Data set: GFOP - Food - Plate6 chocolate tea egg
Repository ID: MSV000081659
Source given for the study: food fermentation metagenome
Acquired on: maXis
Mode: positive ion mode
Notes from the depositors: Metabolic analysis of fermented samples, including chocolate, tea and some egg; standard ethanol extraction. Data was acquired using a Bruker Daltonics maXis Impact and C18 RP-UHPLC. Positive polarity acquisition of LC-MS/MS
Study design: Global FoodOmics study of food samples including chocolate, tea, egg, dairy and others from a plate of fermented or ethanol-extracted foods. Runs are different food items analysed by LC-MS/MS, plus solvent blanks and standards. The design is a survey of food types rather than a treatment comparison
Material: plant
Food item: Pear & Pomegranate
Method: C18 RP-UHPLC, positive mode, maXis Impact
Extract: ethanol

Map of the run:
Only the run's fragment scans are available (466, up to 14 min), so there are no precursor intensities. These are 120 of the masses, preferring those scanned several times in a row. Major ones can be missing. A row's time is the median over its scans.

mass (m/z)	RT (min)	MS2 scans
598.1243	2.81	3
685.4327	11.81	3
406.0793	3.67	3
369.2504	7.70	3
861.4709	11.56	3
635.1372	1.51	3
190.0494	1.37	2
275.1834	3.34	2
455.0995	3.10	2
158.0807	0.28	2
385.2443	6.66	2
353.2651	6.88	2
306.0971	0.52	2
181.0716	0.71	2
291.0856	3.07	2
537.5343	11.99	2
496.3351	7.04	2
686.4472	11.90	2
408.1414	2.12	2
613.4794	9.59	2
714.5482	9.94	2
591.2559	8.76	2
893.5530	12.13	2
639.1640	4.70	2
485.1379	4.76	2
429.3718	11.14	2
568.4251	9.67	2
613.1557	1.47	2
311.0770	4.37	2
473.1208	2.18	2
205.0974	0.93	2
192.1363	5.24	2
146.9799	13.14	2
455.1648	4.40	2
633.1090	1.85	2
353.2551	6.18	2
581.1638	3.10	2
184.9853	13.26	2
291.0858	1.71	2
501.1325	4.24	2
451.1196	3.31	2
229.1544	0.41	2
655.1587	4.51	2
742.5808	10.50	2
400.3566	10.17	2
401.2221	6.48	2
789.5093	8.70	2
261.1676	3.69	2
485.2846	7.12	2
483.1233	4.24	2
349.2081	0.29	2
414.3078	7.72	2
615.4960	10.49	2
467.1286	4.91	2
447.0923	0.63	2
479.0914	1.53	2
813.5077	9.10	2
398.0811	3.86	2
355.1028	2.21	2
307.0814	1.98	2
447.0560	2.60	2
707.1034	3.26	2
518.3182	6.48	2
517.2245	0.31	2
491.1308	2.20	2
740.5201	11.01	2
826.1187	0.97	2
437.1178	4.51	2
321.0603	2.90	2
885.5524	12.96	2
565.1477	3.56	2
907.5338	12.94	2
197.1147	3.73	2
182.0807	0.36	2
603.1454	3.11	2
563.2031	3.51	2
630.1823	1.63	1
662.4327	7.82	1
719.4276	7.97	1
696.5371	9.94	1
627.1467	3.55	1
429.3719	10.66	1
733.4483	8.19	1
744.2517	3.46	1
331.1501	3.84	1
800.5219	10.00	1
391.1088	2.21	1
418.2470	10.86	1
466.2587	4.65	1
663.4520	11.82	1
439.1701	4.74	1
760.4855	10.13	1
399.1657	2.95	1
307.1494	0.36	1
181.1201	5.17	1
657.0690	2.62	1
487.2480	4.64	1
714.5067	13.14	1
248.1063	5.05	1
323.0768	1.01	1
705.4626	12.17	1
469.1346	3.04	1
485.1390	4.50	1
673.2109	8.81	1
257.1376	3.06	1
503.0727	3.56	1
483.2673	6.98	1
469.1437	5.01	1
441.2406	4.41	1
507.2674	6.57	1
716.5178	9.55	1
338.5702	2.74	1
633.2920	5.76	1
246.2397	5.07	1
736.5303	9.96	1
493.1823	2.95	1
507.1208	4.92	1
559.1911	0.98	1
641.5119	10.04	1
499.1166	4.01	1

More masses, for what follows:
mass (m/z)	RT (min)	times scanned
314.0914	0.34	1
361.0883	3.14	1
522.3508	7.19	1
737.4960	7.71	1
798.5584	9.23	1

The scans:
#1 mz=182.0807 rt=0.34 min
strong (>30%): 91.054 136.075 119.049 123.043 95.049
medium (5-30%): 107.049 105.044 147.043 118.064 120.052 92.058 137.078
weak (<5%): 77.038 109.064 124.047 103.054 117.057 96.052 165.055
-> Level 2: Tyrosine | C9H11NO3 | [M+H]+ | C(N)(Cc1ccc(O)cc1)C(=O)O Regioisomers cannot be ruled out by MS2. (Organic acids and derivatives > Carboxylic acids and derivatives).
Peaks:
  165.055 = C9H9O3+ loss of NH3
  147.043 = C9H7O2+ loss of H2O + NH3
  136.075 = C8H10NO+ tyrosine immonium
  123.043 = C7H7O2+ loss of C2H5NO
  119.049 = C8H7O+ loss of CH5NO2
  118.064 = C8H8N+ loss of CH2O2 + H2O
  109.064 = C7H9O+ loss of C2H3NO2
  107.049 = C7H7O+ hydroxybenzyl
  103.054 = C8H7+ loss of CH5NO3
  95.049 = C6H7O+ loss of C3H5NO2
  91.054 = C7H7+ benzyl/tropylium
  77.038 = C6H5+ phenyl

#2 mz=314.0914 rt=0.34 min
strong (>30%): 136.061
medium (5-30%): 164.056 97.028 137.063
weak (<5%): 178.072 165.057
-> [M+H]+, C11H15N5O4S, CS(=O)CC1OC(n2cnc3c(N)ncnc32)C(O)C1O, 5'-Deoxy-5'-(methylsulfinyl)adenosine [level 2].
Peaks:
  178.072 = C7H8N5O+ loss of C4H8O3S
  164.056 = C6H6N5O+ loss of C5H10O3S
  97.028 = C5H5O2+

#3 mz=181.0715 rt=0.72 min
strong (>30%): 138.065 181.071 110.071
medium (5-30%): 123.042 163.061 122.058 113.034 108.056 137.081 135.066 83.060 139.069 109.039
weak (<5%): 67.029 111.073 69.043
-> [M+H]+, C7H8N4O2, Cn1cnc2c1c(=O)[nH]c(=O)n2C, Theobromine [level 2].
Peaks:
  181.071 = precursor
  163.061 = C7H7N4O+ loss of H2O
  138.065 = C6H8N3O+ loss of HNCO
  137.081 = C6H9N4+ loss of CO2
  135.066 = C6H7N4+ loss of CH2O2
  113.034 = C4H5N2O2+ loss of C3H4N2
  110.071 = C5H8N3+ loss of C2HNO2
  109.039 = C5H5N2O+ loss of C2H4N2O
  108.056 = C5H6N3+ loss of C2H3NO2
  83.060 = C4H7N2+ loss of C3H2N2O2
  69.043 = C3H5N2+ loss of C4H4N2O2
  67.029 = C3H3N2+ loss of C4H6N2O2

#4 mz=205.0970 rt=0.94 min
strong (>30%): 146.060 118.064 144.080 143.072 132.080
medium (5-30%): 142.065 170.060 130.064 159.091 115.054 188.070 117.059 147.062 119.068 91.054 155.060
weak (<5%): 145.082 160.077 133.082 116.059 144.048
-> Neutral formula C11H12N2O2 ([M+H]+); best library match Tryptophan, SMILES NC(Cc1c[nH]c2ccccc12)C(=O)O. (Organoheterocyclic compounds > Indoles and derivatives).
Peaks:
  188.070 = C11H10NO2+ loss of NH3
  170.060 = C11H8NO+ loss of H2O + NH3
  159.091 = C10H11N2+ tryptophan immonium
  146.060 = C9H8NO+ loss of C2H5NO
  144.080 = C10H10N+ loss of CH3NO2
  142.065 = C10H8N+ loss of CH5NO2
  132.080 = C9H10N+ loss of C2H3NO2
  130.064 = C9H8N+ indolylmethyl (quinolinium)
  118.064 = C8H8N+ loss of C3H5NO2
  115.054 = C9H7+ loss of C2H6N2O2
  91.054 = C7H7+ loss of C4H6N2O2

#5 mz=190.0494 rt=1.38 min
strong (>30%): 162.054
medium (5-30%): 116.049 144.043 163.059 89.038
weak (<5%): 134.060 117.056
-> Neutral formula C10H7NO3 ([M+H]+); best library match Kynurenic acid, SMILES O=C(O)c1cc(=O)c2ccccc2[nH]1. (Organoheterocyclic compounds > Quinolines and derivatives).
Peaks:
  162.054 = C9H8NO2+ loss of CO
  144.043 = C9H6NO+ loss of CH2O2
  134.060 = C8H8NO+ loss of C2O2
  116.049 = C8H6N+ loss of C2H2O3
  89.038 = C7H5+ loss of C3H3NO3

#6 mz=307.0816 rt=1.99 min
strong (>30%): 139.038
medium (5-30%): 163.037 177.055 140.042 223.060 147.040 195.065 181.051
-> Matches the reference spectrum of Epigallocatechin. Formula C15H14O7, ion [M+H]+, structure Oc1cc(O)c2c(c1)OC(c1cc(O)c(O)c(O)c1)C(O)C2. Compound class: Phenylpropanoids and polyketides / Flavonoids.
Peaks:
  223.060 = C11H11O5+ loss of C4H4O2
  195.065 = C10H11O4+ loss of C5H4O3
  177.055 = C10H9O3+ loss of C5H6O4
  163.037 = C9H7O3+ loss of C6H8O4
  139.038 = C7H7O3+ loss of C8H8O4

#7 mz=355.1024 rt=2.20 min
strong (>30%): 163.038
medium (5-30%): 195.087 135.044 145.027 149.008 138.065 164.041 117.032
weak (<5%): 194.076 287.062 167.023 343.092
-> C16H18O9, [M+H]+: Chlorogenic Acid or an isomer (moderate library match). O=C(C=Cc1ccc(O)c(O)c1)OC1CC(O)(C(=O)O)CC(O)C1O Could also be Cryptochlorogenic acid (O=C(C=Cc1ccc(O)c(O)c1)OC1C(O)CC(O)(C(=O)O)CC1O).
Peaks:
  163.038 = C9H7O3+ loss of C7H12O6
  145.027 = C9H5O2+
  135.044 = C8H7O2+
  117.032 = C8H5O+

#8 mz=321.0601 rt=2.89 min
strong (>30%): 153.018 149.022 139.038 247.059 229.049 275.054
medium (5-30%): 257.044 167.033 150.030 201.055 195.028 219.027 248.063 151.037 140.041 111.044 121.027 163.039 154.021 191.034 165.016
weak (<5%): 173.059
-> Tentatively Dihydromyricetin, O=C1c2c(O)cc(O)cc2OC(c2cc(O)c(O)c(O)c2)C1O (C15H12O8, [M+H]+). Class: Flavonoids.
Peaks:
  275.054 = C14H11O6+ loss of CH2O2
  257.044 = C14H9O5+ loss of CH2O2 + H2O
  247.059 = C13H11O5+ loss of C2H2O3
  229.049 = C13H9O4+ loss of C2H4O4
  219.027 = C11H7O5+ loss of C4H6O3
  201.055 = C12H9O3+ loss of C3H4O5
  195.028 = C9H7O5+ loss of C6H6O3
  191.034 = C10H7O4+ loss of C5H6O4
  167.033 = C8H7O4+ loss of C7H6O4
  165.016 = C8H5O4+ loss of C7H8O4
  163.039 = C9H7O3+ loss of C6H6O5
  153.018 = C7H5O4+ loss of C8H8O4
  151.037 = C8H7O3+ loss of C7H6O5
  149.022 = C8H5O3+ loss of C7H8O5
  139.038 = C7H7O3+ loss of C8H6O5
  121.027 = C7H5O2+
  111.044 = C6H7O2+
Candidates for C15H12O8 [M+H]+, with the chance of each:
  Dihydromyricetin, O=C1c2c(O)cc(O)cc2OC(c2cc(O)c(O)c(O)c2)C1O 0.65
  O=C1C(O)c2c(O)cc(O)cc2OC1c1ccc(O)c(O)c1O 0.15
  O=C1c2c(O)cc(O)cc2OC(c2cc(O)c(O)cc2O)C1O 0.05
  O=C1c2c(O)cc(O)cc2OC(c2c(O)cc(O)cc2O)C1O 0.05
  something else 0.10

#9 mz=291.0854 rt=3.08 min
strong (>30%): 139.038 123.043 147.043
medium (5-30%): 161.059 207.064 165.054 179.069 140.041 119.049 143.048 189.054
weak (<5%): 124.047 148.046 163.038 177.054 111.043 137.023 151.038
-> epicatechin, C15H14O6, [M+H]+, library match (level 2). SMILES Oc1cc(O)c2c(c1)OC(c1ccc(O)c(O)c1)C(O)C2 Ambiguous: 3`,4,4`,5,7-Pentahydroxyflavan (Oc1cc(O)c2c(c1)OC(c1ccc(O)c(O)c1)CC2O) fits too. Class: Phenylpropanoids and polyketides > Flavonoids.
Peaks:
  207.064 = C11H11O4+ loss of C4H4O2
  189.054 = C11H9O3+ loss of C4H6O3
  179.069 = C10H11O3+ loss of C5H4O3
  177.054 = C10H9O3+ loss of C5H6O3
  165.054 = C9H9O3+ loss of C6H6O3
  163.038 = C9H7O3+ loss of C6H8O3
  161.059 = C10H9O2+ loss of C5H6O4
  151.038 = C8H7O3+ loss of C7H8O3
  147.043 = C9H7O2+ loss of C6H8O4
  143.048 = C10H7O+ loss of C5H8O5
  139.038 = C7H7O3+ loss of C8H8O3
  137.023 = C7H5O3+ loss of C8H10O3
  123.043 = C7H7O2+ loss of C8H8O4
  119.049 = C8H7O+ loss of C7H8O5
  111.043 = C6H7O2+ loss of C9H8O4

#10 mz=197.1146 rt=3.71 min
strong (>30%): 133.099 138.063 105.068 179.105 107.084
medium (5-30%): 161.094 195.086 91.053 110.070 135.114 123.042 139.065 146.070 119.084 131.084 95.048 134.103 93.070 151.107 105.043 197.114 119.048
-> Tentatively Loliolide, CC1(C)CC(O)CC2(C)OC(=O)C=C12 (C11H16O3, [M+H]+).
Peaks:
  197.114 = precursor
  179.105 = C11H15O2+ loss of H2O
  161.094 = C11H13O+ loss of 2 H2O
  133.099 = C10H13+ loss of CH2O2 + H2O
  131.084 = C10H11+
  123.042 = C7H7O2+ loss of C4H10O
  119.084 = C9H11+ loss of C2H6O3
  119.048 = C8H7O+
  107.084 = C8H11+ loss of C3H6O3
  105.068 = C8H9+ loss of C3H8O3
  95.048 = C6H7O+ loss of C5H10O2
  93.070 = C7H9+ loss of C4H8O3
  91.053 = C7H7+ loss of C4H10O3
Candidates for C11H16O3 [M+H]+, with the chance of each:
  Loliolide, CC1(C)CC(O)CC2(C)OC(=O)C=C12 0.64
  CC1(C)CC2=CC(=O)OC2C(C)(O)C1 0.06
  something else 0.30

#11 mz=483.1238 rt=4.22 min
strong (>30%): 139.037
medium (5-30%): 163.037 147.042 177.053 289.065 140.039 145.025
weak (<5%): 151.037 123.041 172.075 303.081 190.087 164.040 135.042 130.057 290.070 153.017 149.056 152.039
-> [M+H]+ of C25H22O10; a weak lead is Epigallocatechin-3-O-ferulate, COc1cc(C=CC(=O)OC2Cc3c(O)cc(O)cc3OC2c2cc(O)c(O)c(O)c2)ccc1O or something close to it. Class: Flavonoids.
Peaks:
  177.053 = C10H9O3+
  163.037 = C9H7O3+
  151.037 = C8H7O3+
  147.042 = C9H7O2+
  139.037 = C7H7O3+
Candidates for C25H22O10 [M+H]+, with the chance of each:
  Epigallocatechin-3-O-ferulate, COc1cc(C=CC(=O)OC2Cc3c(O)cc(O)cc3OC2c2cc(O)c(O)c(O)c2)ccc1O 0.36
  something else 0.64

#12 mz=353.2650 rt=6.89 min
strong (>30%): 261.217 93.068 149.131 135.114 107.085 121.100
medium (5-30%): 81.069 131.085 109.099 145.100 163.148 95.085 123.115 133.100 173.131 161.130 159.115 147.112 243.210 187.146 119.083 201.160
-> [M+H]+ of MG 18:3, C21H36O4.
Peaks:
  261.217 = C18H29O+ loss of C3H8O3
  243.210 = C18H27+
  187.146 = C14H19+
  173.131 = C13H17+
  163.148 = C12H19+ loss of C9H18O4
  161.130 = C12H17+ loss of C9H20O4
  159.115 = C12H15+
  149.131 = C11H17+
  145.100 = C11H13+
  133.100 = C10H13+
  131.085 = C10H11+
  123.115 = C9H15+
  121.100 = C9H13+
  107.085 = C8H11+
  95.085 = C7H11+
  93.068 = C7H9+
  81.069 = C6H9+

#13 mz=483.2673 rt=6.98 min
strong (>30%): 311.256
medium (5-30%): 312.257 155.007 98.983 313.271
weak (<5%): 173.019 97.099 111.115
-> A weak lead: LPG 16:1, C22H43O9P, [M+H]+.
Peaks:
  313.271 = C19H37O3+ loss of C3H7O6P
  311.256 = C19H35O3+ loss of C3H9O6P
  173.019 = C3H10O6P+
  98.983 = H4O4P+

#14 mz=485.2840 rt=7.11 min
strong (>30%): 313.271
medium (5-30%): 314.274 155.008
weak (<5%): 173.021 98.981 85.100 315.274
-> LPG 16:0, C22H45O9P, [M+H]+ (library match). The spectrum gives chain length, not branching or attachment site. Belongs to lysophosphatidylglycerol.
Peaks:
  313.271 = C19H37O3+ loss of C3H9O6P
  155.008 = C3H8O5P+

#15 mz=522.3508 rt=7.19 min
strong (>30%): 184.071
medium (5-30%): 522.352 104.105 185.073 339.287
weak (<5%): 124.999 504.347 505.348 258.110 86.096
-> lysophosphatidylcholine; LPC 18:1; C26H52NO7P; [M+H]+. Double-bond position and branching are not determined.
Peaks:
  522.352 = precursor
  504.347 = C26H51NO6P+ loss of H2O
  339.287 = C21H39O3+ loss of C5H14NO4P
  184.071 = C5H15NO4P+
  124.999 = C2H6O4P+
  104.105 = C5H14NO+

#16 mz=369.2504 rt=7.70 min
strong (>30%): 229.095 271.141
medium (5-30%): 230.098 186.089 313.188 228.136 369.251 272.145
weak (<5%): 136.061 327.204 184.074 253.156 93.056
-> Likely 1-tert-butyl-3-[4-phenoxy-2,6-di(propan-2-yl)phenyl]urea, CC(C)c1cc(Oc2ccccc2)cc(C(C)C)c1NC(=O)NC(C)(C)C (C23H32N2O2, [M+H]+). Class: Benzene and substituted derivatives.
Peaks:
  369.251 = precursor
  327.204 = C20H27N2O2+ loss of C3H6
  313.188 = C19H25N2O2+ loss of C4H8
  271.141 = C16H19N2O2+ loss of C7H14
  229.095 = C13H13N2O2+ loss of C10H20
  228.136 = C15H18NO+ loss of C8H15NO
  186.089 = C12H12NO+ loss of C11H21NO
Candidates for C23H32N2O2 [M+H]+, with the chance of each:
  1-tert-butyl-3-[4-phenoxy-2,6-di(propan-2-yl)phenyl]urea, CC(C)c1cc(Oc2ccccc2)cc(C(C)C)c1NC(=O)NC(C)(C)C 0.75
  something else 0.25

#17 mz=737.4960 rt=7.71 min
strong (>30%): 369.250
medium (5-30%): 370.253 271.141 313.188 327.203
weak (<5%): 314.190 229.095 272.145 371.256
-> Appears at about the same time as scan 16, and the two masses fit one molecule, C23H32N2O2, as [M+H]+ there and [2M+H]+ here. Tentatively 1-tert-butyl-3-[4-phenoxy-2,6-di(propan-2-yl)phenyl]urea, CC(C)c1cc(Oc2ccccc2)cc(C(C)C)c1NC(=O)NC(C)(C)C (C23H32N2O2, [2M+H]+). Class: Benzene and substituted derivatives. This ion alone may not settle the call.

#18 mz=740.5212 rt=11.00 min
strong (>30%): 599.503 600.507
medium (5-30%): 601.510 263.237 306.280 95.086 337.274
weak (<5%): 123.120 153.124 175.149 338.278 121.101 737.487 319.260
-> Level 3: PE 36:4 | C41H74NO8P | [M+H]+.
Peaks:
  599.503 = C39H67O4+ loss of C2H8NO4P
  306.280 = C20H36NO+
  263.237 = C18H31O+
  95.086 = C7H11+

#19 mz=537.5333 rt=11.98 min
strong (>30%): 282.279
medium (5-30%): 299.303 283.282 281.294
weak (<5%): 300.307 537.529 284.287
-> [M+H]+ of C34H68N2O2; a weak lead is N-[2-(hexadecanoylamino)ethyl]hexadecanamide, CCCCCCCCCCCCCCCC(=O)NCCNC(=O)CCCCCCCCCCCCCCC or something close to it. Class: Fatty Acyls.
Peaks:
  537.529 = precursor
  299.303 = C18H39N2O+
  282.279 = C18H36NO+
  281.294 = C18H37N2+

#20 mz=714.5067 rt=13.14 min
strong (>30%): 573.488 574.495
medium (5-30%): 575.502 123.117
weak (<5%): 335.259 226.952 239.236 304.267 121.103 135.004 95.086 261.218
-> Level 3: PE 34:3 | C39H72NO8P | [M+H]+.
Peaks:
  575.502 = C37H67O4+ loss of C2H6NO4P
  573.488 = C37H65O4+ loss of C2H8NO4P
  123.117 = C9H15+

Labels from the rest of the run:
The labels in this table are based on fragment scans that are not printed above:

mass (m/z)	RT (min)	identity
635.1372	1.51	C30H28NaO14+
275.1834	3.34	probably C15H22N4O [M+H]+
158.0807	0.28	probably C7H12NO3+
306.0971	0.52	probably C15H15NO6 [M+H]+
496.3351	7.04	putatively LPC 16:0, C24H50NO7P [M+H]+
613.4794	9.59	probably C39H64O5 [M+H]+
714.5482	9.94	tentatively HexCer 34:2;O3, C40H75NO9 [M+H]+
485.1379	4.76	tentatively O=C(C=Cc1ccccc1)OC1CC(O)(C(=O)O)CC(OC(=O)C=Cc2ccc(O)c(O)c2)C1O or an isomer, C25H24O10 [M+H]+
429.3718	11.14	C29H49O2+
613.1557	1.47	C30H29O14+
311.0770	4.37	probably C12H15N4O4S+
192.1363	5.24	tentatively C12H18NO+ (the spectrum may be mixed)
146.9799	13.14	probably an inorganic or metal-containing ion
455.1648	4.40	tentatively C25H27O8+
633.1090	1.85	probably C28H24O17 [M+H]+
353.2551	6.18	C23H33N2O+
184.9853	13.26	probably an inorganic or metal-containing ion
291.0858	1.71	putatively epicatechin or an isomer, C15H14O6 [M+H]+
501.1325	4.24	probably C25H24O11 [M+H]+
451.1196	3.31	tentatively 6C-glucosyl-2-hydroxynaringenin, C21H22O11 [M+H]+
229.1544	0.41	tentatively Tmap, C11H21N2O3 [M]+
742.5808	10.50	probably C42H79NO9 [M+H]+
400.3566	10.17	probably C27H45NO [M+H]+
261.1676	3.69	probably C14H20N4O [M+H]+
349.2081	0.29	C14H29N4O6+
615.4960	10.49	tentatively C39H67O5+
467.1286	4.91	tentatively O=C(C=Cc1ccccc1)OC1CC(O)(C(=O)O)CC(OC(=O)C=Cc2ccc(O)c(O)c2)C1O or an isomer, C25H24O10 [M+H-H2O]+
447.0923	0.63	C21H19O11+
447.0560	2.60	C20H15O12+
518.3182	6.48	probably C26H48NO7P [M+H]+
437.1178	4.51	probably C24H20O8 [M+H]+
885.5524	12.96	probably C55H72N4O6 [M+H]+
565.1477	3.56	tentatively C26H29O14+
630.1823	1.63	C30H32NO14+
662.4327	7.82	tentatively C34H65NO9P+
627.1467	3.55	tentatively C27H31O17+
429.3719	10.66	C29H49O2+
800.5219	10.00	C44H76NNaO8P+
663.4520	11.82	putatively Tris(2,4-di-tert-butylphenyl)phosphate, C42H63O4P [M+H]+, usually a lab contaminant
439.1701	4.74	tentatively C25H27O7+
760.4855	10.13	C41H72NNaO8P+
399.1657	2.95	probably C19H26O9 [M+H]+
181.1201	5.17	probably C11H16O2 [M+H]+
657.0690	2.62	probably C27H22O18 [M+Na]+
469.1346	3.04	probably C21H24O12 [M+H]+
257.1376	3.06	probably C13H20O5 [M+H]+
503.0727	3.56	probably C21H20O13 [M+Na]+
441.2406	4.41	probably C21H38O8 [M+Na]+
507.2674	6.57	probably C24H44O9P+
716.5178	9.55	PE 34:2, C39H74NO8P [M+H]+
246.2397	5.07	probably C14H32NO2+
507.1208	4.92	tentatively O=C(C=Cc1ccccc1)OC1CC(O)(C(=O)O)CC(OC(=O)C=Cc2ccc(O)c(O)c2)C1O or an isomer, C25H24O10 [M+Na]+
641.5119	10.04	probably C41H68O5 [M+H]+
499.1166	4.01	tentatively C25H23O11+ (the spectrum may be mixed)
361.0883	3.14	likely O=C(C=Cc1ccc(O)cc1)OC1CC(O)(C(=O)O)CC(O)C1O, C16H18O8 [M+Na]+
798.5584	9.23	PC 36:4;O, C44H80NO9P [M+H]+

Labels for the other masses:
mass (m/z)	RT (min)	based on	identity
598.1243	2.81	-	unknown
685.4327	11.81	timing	probably [M+Na]+ of the molecule that gives 663.4520 (putatively Tris(2,4-di-tert-butylphenyl)phosphate), usually a lab contaminant
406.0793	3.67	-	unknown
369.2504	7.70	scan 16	likely 1-tert-butyl-3-[4-phenoxy-2,6-di(propan-2-yl)phenyl]urea, C23H32N2O2 [M+H]+
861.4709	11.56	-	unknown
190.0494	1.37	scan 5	putatively Kynurenic acid, C10H7NO3 [M+H]+
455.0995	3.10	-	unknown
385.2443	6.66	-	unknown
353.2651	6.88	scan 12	MG 18:3, C21H36O4 [M+H]+
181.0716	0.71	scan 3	putatively Theobromine, C7H8N4O2 [M+H]+
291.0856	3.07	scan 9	putatively epicatechin or an isomer, C15H14O6 [M+H]+
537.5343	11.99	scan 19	tentatively N-[2-(hexadecanoylamino)ethyl]hexadecanamide or an isomer, C34H68N2O2 [M+H]+, usually a lab contaminant
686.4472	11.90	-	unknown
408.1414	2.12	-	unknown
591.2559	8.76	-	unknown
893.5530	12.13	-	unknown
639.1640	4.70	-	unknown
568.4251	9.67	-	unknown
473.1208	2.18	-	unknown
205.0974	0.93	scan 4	putatively Tryptophan, C11H12N2O2 [M+H]+
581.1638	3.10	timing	probably [2M+H]+ of the molecule that gives 291.0856 (putatively epicatechin or an isomer)
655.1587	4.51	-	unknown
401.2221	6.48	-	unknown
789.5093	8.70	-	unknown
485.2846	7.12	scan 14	putatively LPG 16:0, C22H45O9P [M+H]+
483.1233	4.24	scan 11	tentatively Epigallocatechin-3-O-ferulate or an isomer, C25H22O10 [M+H]+
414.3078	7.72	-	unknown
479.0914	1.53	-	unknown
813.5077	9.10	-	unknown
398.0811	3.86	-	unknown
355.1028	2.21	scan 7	tentatively Chlorogenic Acid or an isomer, C16H18O9 [M+H]+
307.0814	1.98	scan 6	putatively Epigallocatechin, C15H14O7 [M+H]+
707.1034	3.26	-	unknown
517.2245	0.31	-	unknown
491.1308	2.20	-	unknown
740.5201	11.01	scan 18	PE 36:4, C41H74NO8P [M+H]+
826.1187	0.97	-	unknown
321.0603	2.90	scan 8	tentatively Dihydromyricetin, C15H12O8 [M+H]+
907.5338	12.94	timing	probably [M+Na]+ of the molecule that gives 885.5524 (C55H72N4O6)
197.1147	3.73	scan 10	tentatively Loliolide, C11H16O3 [M+H]+
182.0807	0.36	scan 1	putatively Tyrosine, C9H11NO3 [M+H]+
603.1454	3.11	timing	probably [2M+Na]+ of the molecule that gives 291.0856 (putatively epicatechin or an isomer)
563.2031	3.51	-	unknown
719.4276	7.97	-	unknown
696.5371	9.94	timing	probably [M+H-H2O]+ of the molecule that gives 714.5482 (tentatively HexCer 34:2;O3)
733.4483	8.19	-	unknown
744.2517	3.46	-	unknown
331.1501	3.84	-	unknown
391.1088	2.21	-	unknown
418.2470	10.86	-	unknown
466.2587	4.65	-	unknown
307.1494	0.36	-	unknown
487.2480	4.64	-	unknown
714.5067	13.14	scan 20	PE 34:3, C39H72NO8P [M+H]+
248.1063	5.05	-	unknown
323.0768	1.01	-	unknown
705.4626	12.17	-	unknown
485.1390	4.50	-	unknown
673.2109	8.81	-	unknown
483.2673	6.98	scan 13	tentatively LPG 16:1, C22H43O9P [M+H]+
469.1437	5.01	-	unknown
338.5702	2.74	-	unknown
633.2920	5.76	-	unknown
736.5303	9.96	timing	probably [M+Na]+ of the molecule that gives 714.5482 (tentatively HexCer 34:2;O3)
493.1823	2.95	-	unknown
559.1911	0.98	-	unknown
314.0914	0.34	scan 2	putatively 5'-Deoxy-5'-(methylsulfinyl)adenosine, C11H15N5O4S [M+H]+
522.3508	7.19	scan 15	LPC 18:1, C26H52NO7P [M+H]+
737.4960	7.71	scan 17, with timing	probably [2M+H]+ of the molecule that gives 369.2504 (C23H32N2O2)

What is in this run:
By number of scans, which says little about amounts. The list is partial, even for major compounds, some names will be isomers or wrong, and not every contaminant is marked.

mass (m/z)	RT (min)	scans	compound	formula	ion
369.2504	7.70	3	likely 1-tert-butyl-3-[4-phenoxy-2,6-di(propan-2-yl)phenyl]urea	C23H32N2O2	[M+H]+
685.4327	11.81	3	putatively Tris(2,4-di-tert-butylphenyl)phosphate, usually a lab contaminant	C42H63O4P	probably [M+Na]+
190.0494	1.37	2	putatively Kynurenic acid	C10H7NO3	[M+H]+
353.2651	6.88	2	MG 18:3	C21H36O4	[M+H]+
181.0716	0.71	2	putatively Theobromine	C7H8N4O2	[M+H]+
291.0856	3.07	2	putatively epicatechin or an isomer	C15H14O6	[M+H]+
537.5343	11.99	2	tentatively N-[2-(hexadecanoylamino)ethyl]hexadecanamide or an isomer, usually a lab contaminant	C34H68N2O2	[M+H]+
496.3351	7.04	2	putatively LPC 16:0	C24H50NO7P	[M+H]+
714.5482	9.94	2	tentatively HexCer 34:2;O3	C40H75NO9	[M+H]+
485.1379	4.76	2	tentatively O=C(C=Cc1ccccc1)OC1CC(O)(C(=O)O)CC(OC(=O)C=Cc2ccc(O)c(O)c2)C1O or an isomer	C25H24O10	[M+H]+
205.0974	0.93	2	putatively Tryptophan	C11H12N2O2	[M+H]+
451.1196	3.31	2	tentatively 6C-glucosyl-2-hydroxynaringenin	C21H22O11	[M+H]+
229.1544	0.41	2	tentatively Tmap	C11H21N2O3	[M]+
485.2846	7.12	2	putatively LPG 16:0	C22H45O9P	[M+H]+
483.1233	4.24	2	tentatively Epigallocatechin-3-O-ferulate or an isomer	C25H22O10	[M+H]+
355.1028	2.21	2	tentatively Chlorogenic Acid or an isomer	C16H18O9	[M+H]+
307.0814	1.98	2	putatively Epigallocatechin	C15H14O7	[M+H]+
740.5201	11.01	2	PE 36:4	C41H74NO8P	[M+H]+
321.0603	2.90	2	tentatively Dihydromyricetin	C15H12O8	[M+H]+
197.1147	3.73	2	tentatively Loliolide	C11H16O3	[M+H]+
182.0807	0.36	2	putatively Tyrosine	C9H11NO3	[M+H]+
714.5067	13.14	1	PE 34:3	C39H72NO8P	[M+H]+
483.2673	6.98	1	tentatively LPG 16:1	C22H43O9P	[M+H]+
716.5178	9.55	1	PE 34:2	C39H74NO8P	[M+H]+
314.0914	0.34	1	putatively 5'-Deoxy-5'-(methylsulfinyl)adenosine	C11H15N5O4S	[M+H]+
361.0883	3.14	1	likely O=C(C=Cc1ccc(O)cc1)OC1CC(O)(C(=O)O)CC(O)C1O	C16H18O8	[M+Na]+
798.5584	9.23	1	PC 36:4;O	C44H80NO9P	[M+H]+
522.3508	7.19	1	LPC 18:1	C26H52NO7P	[M+H]+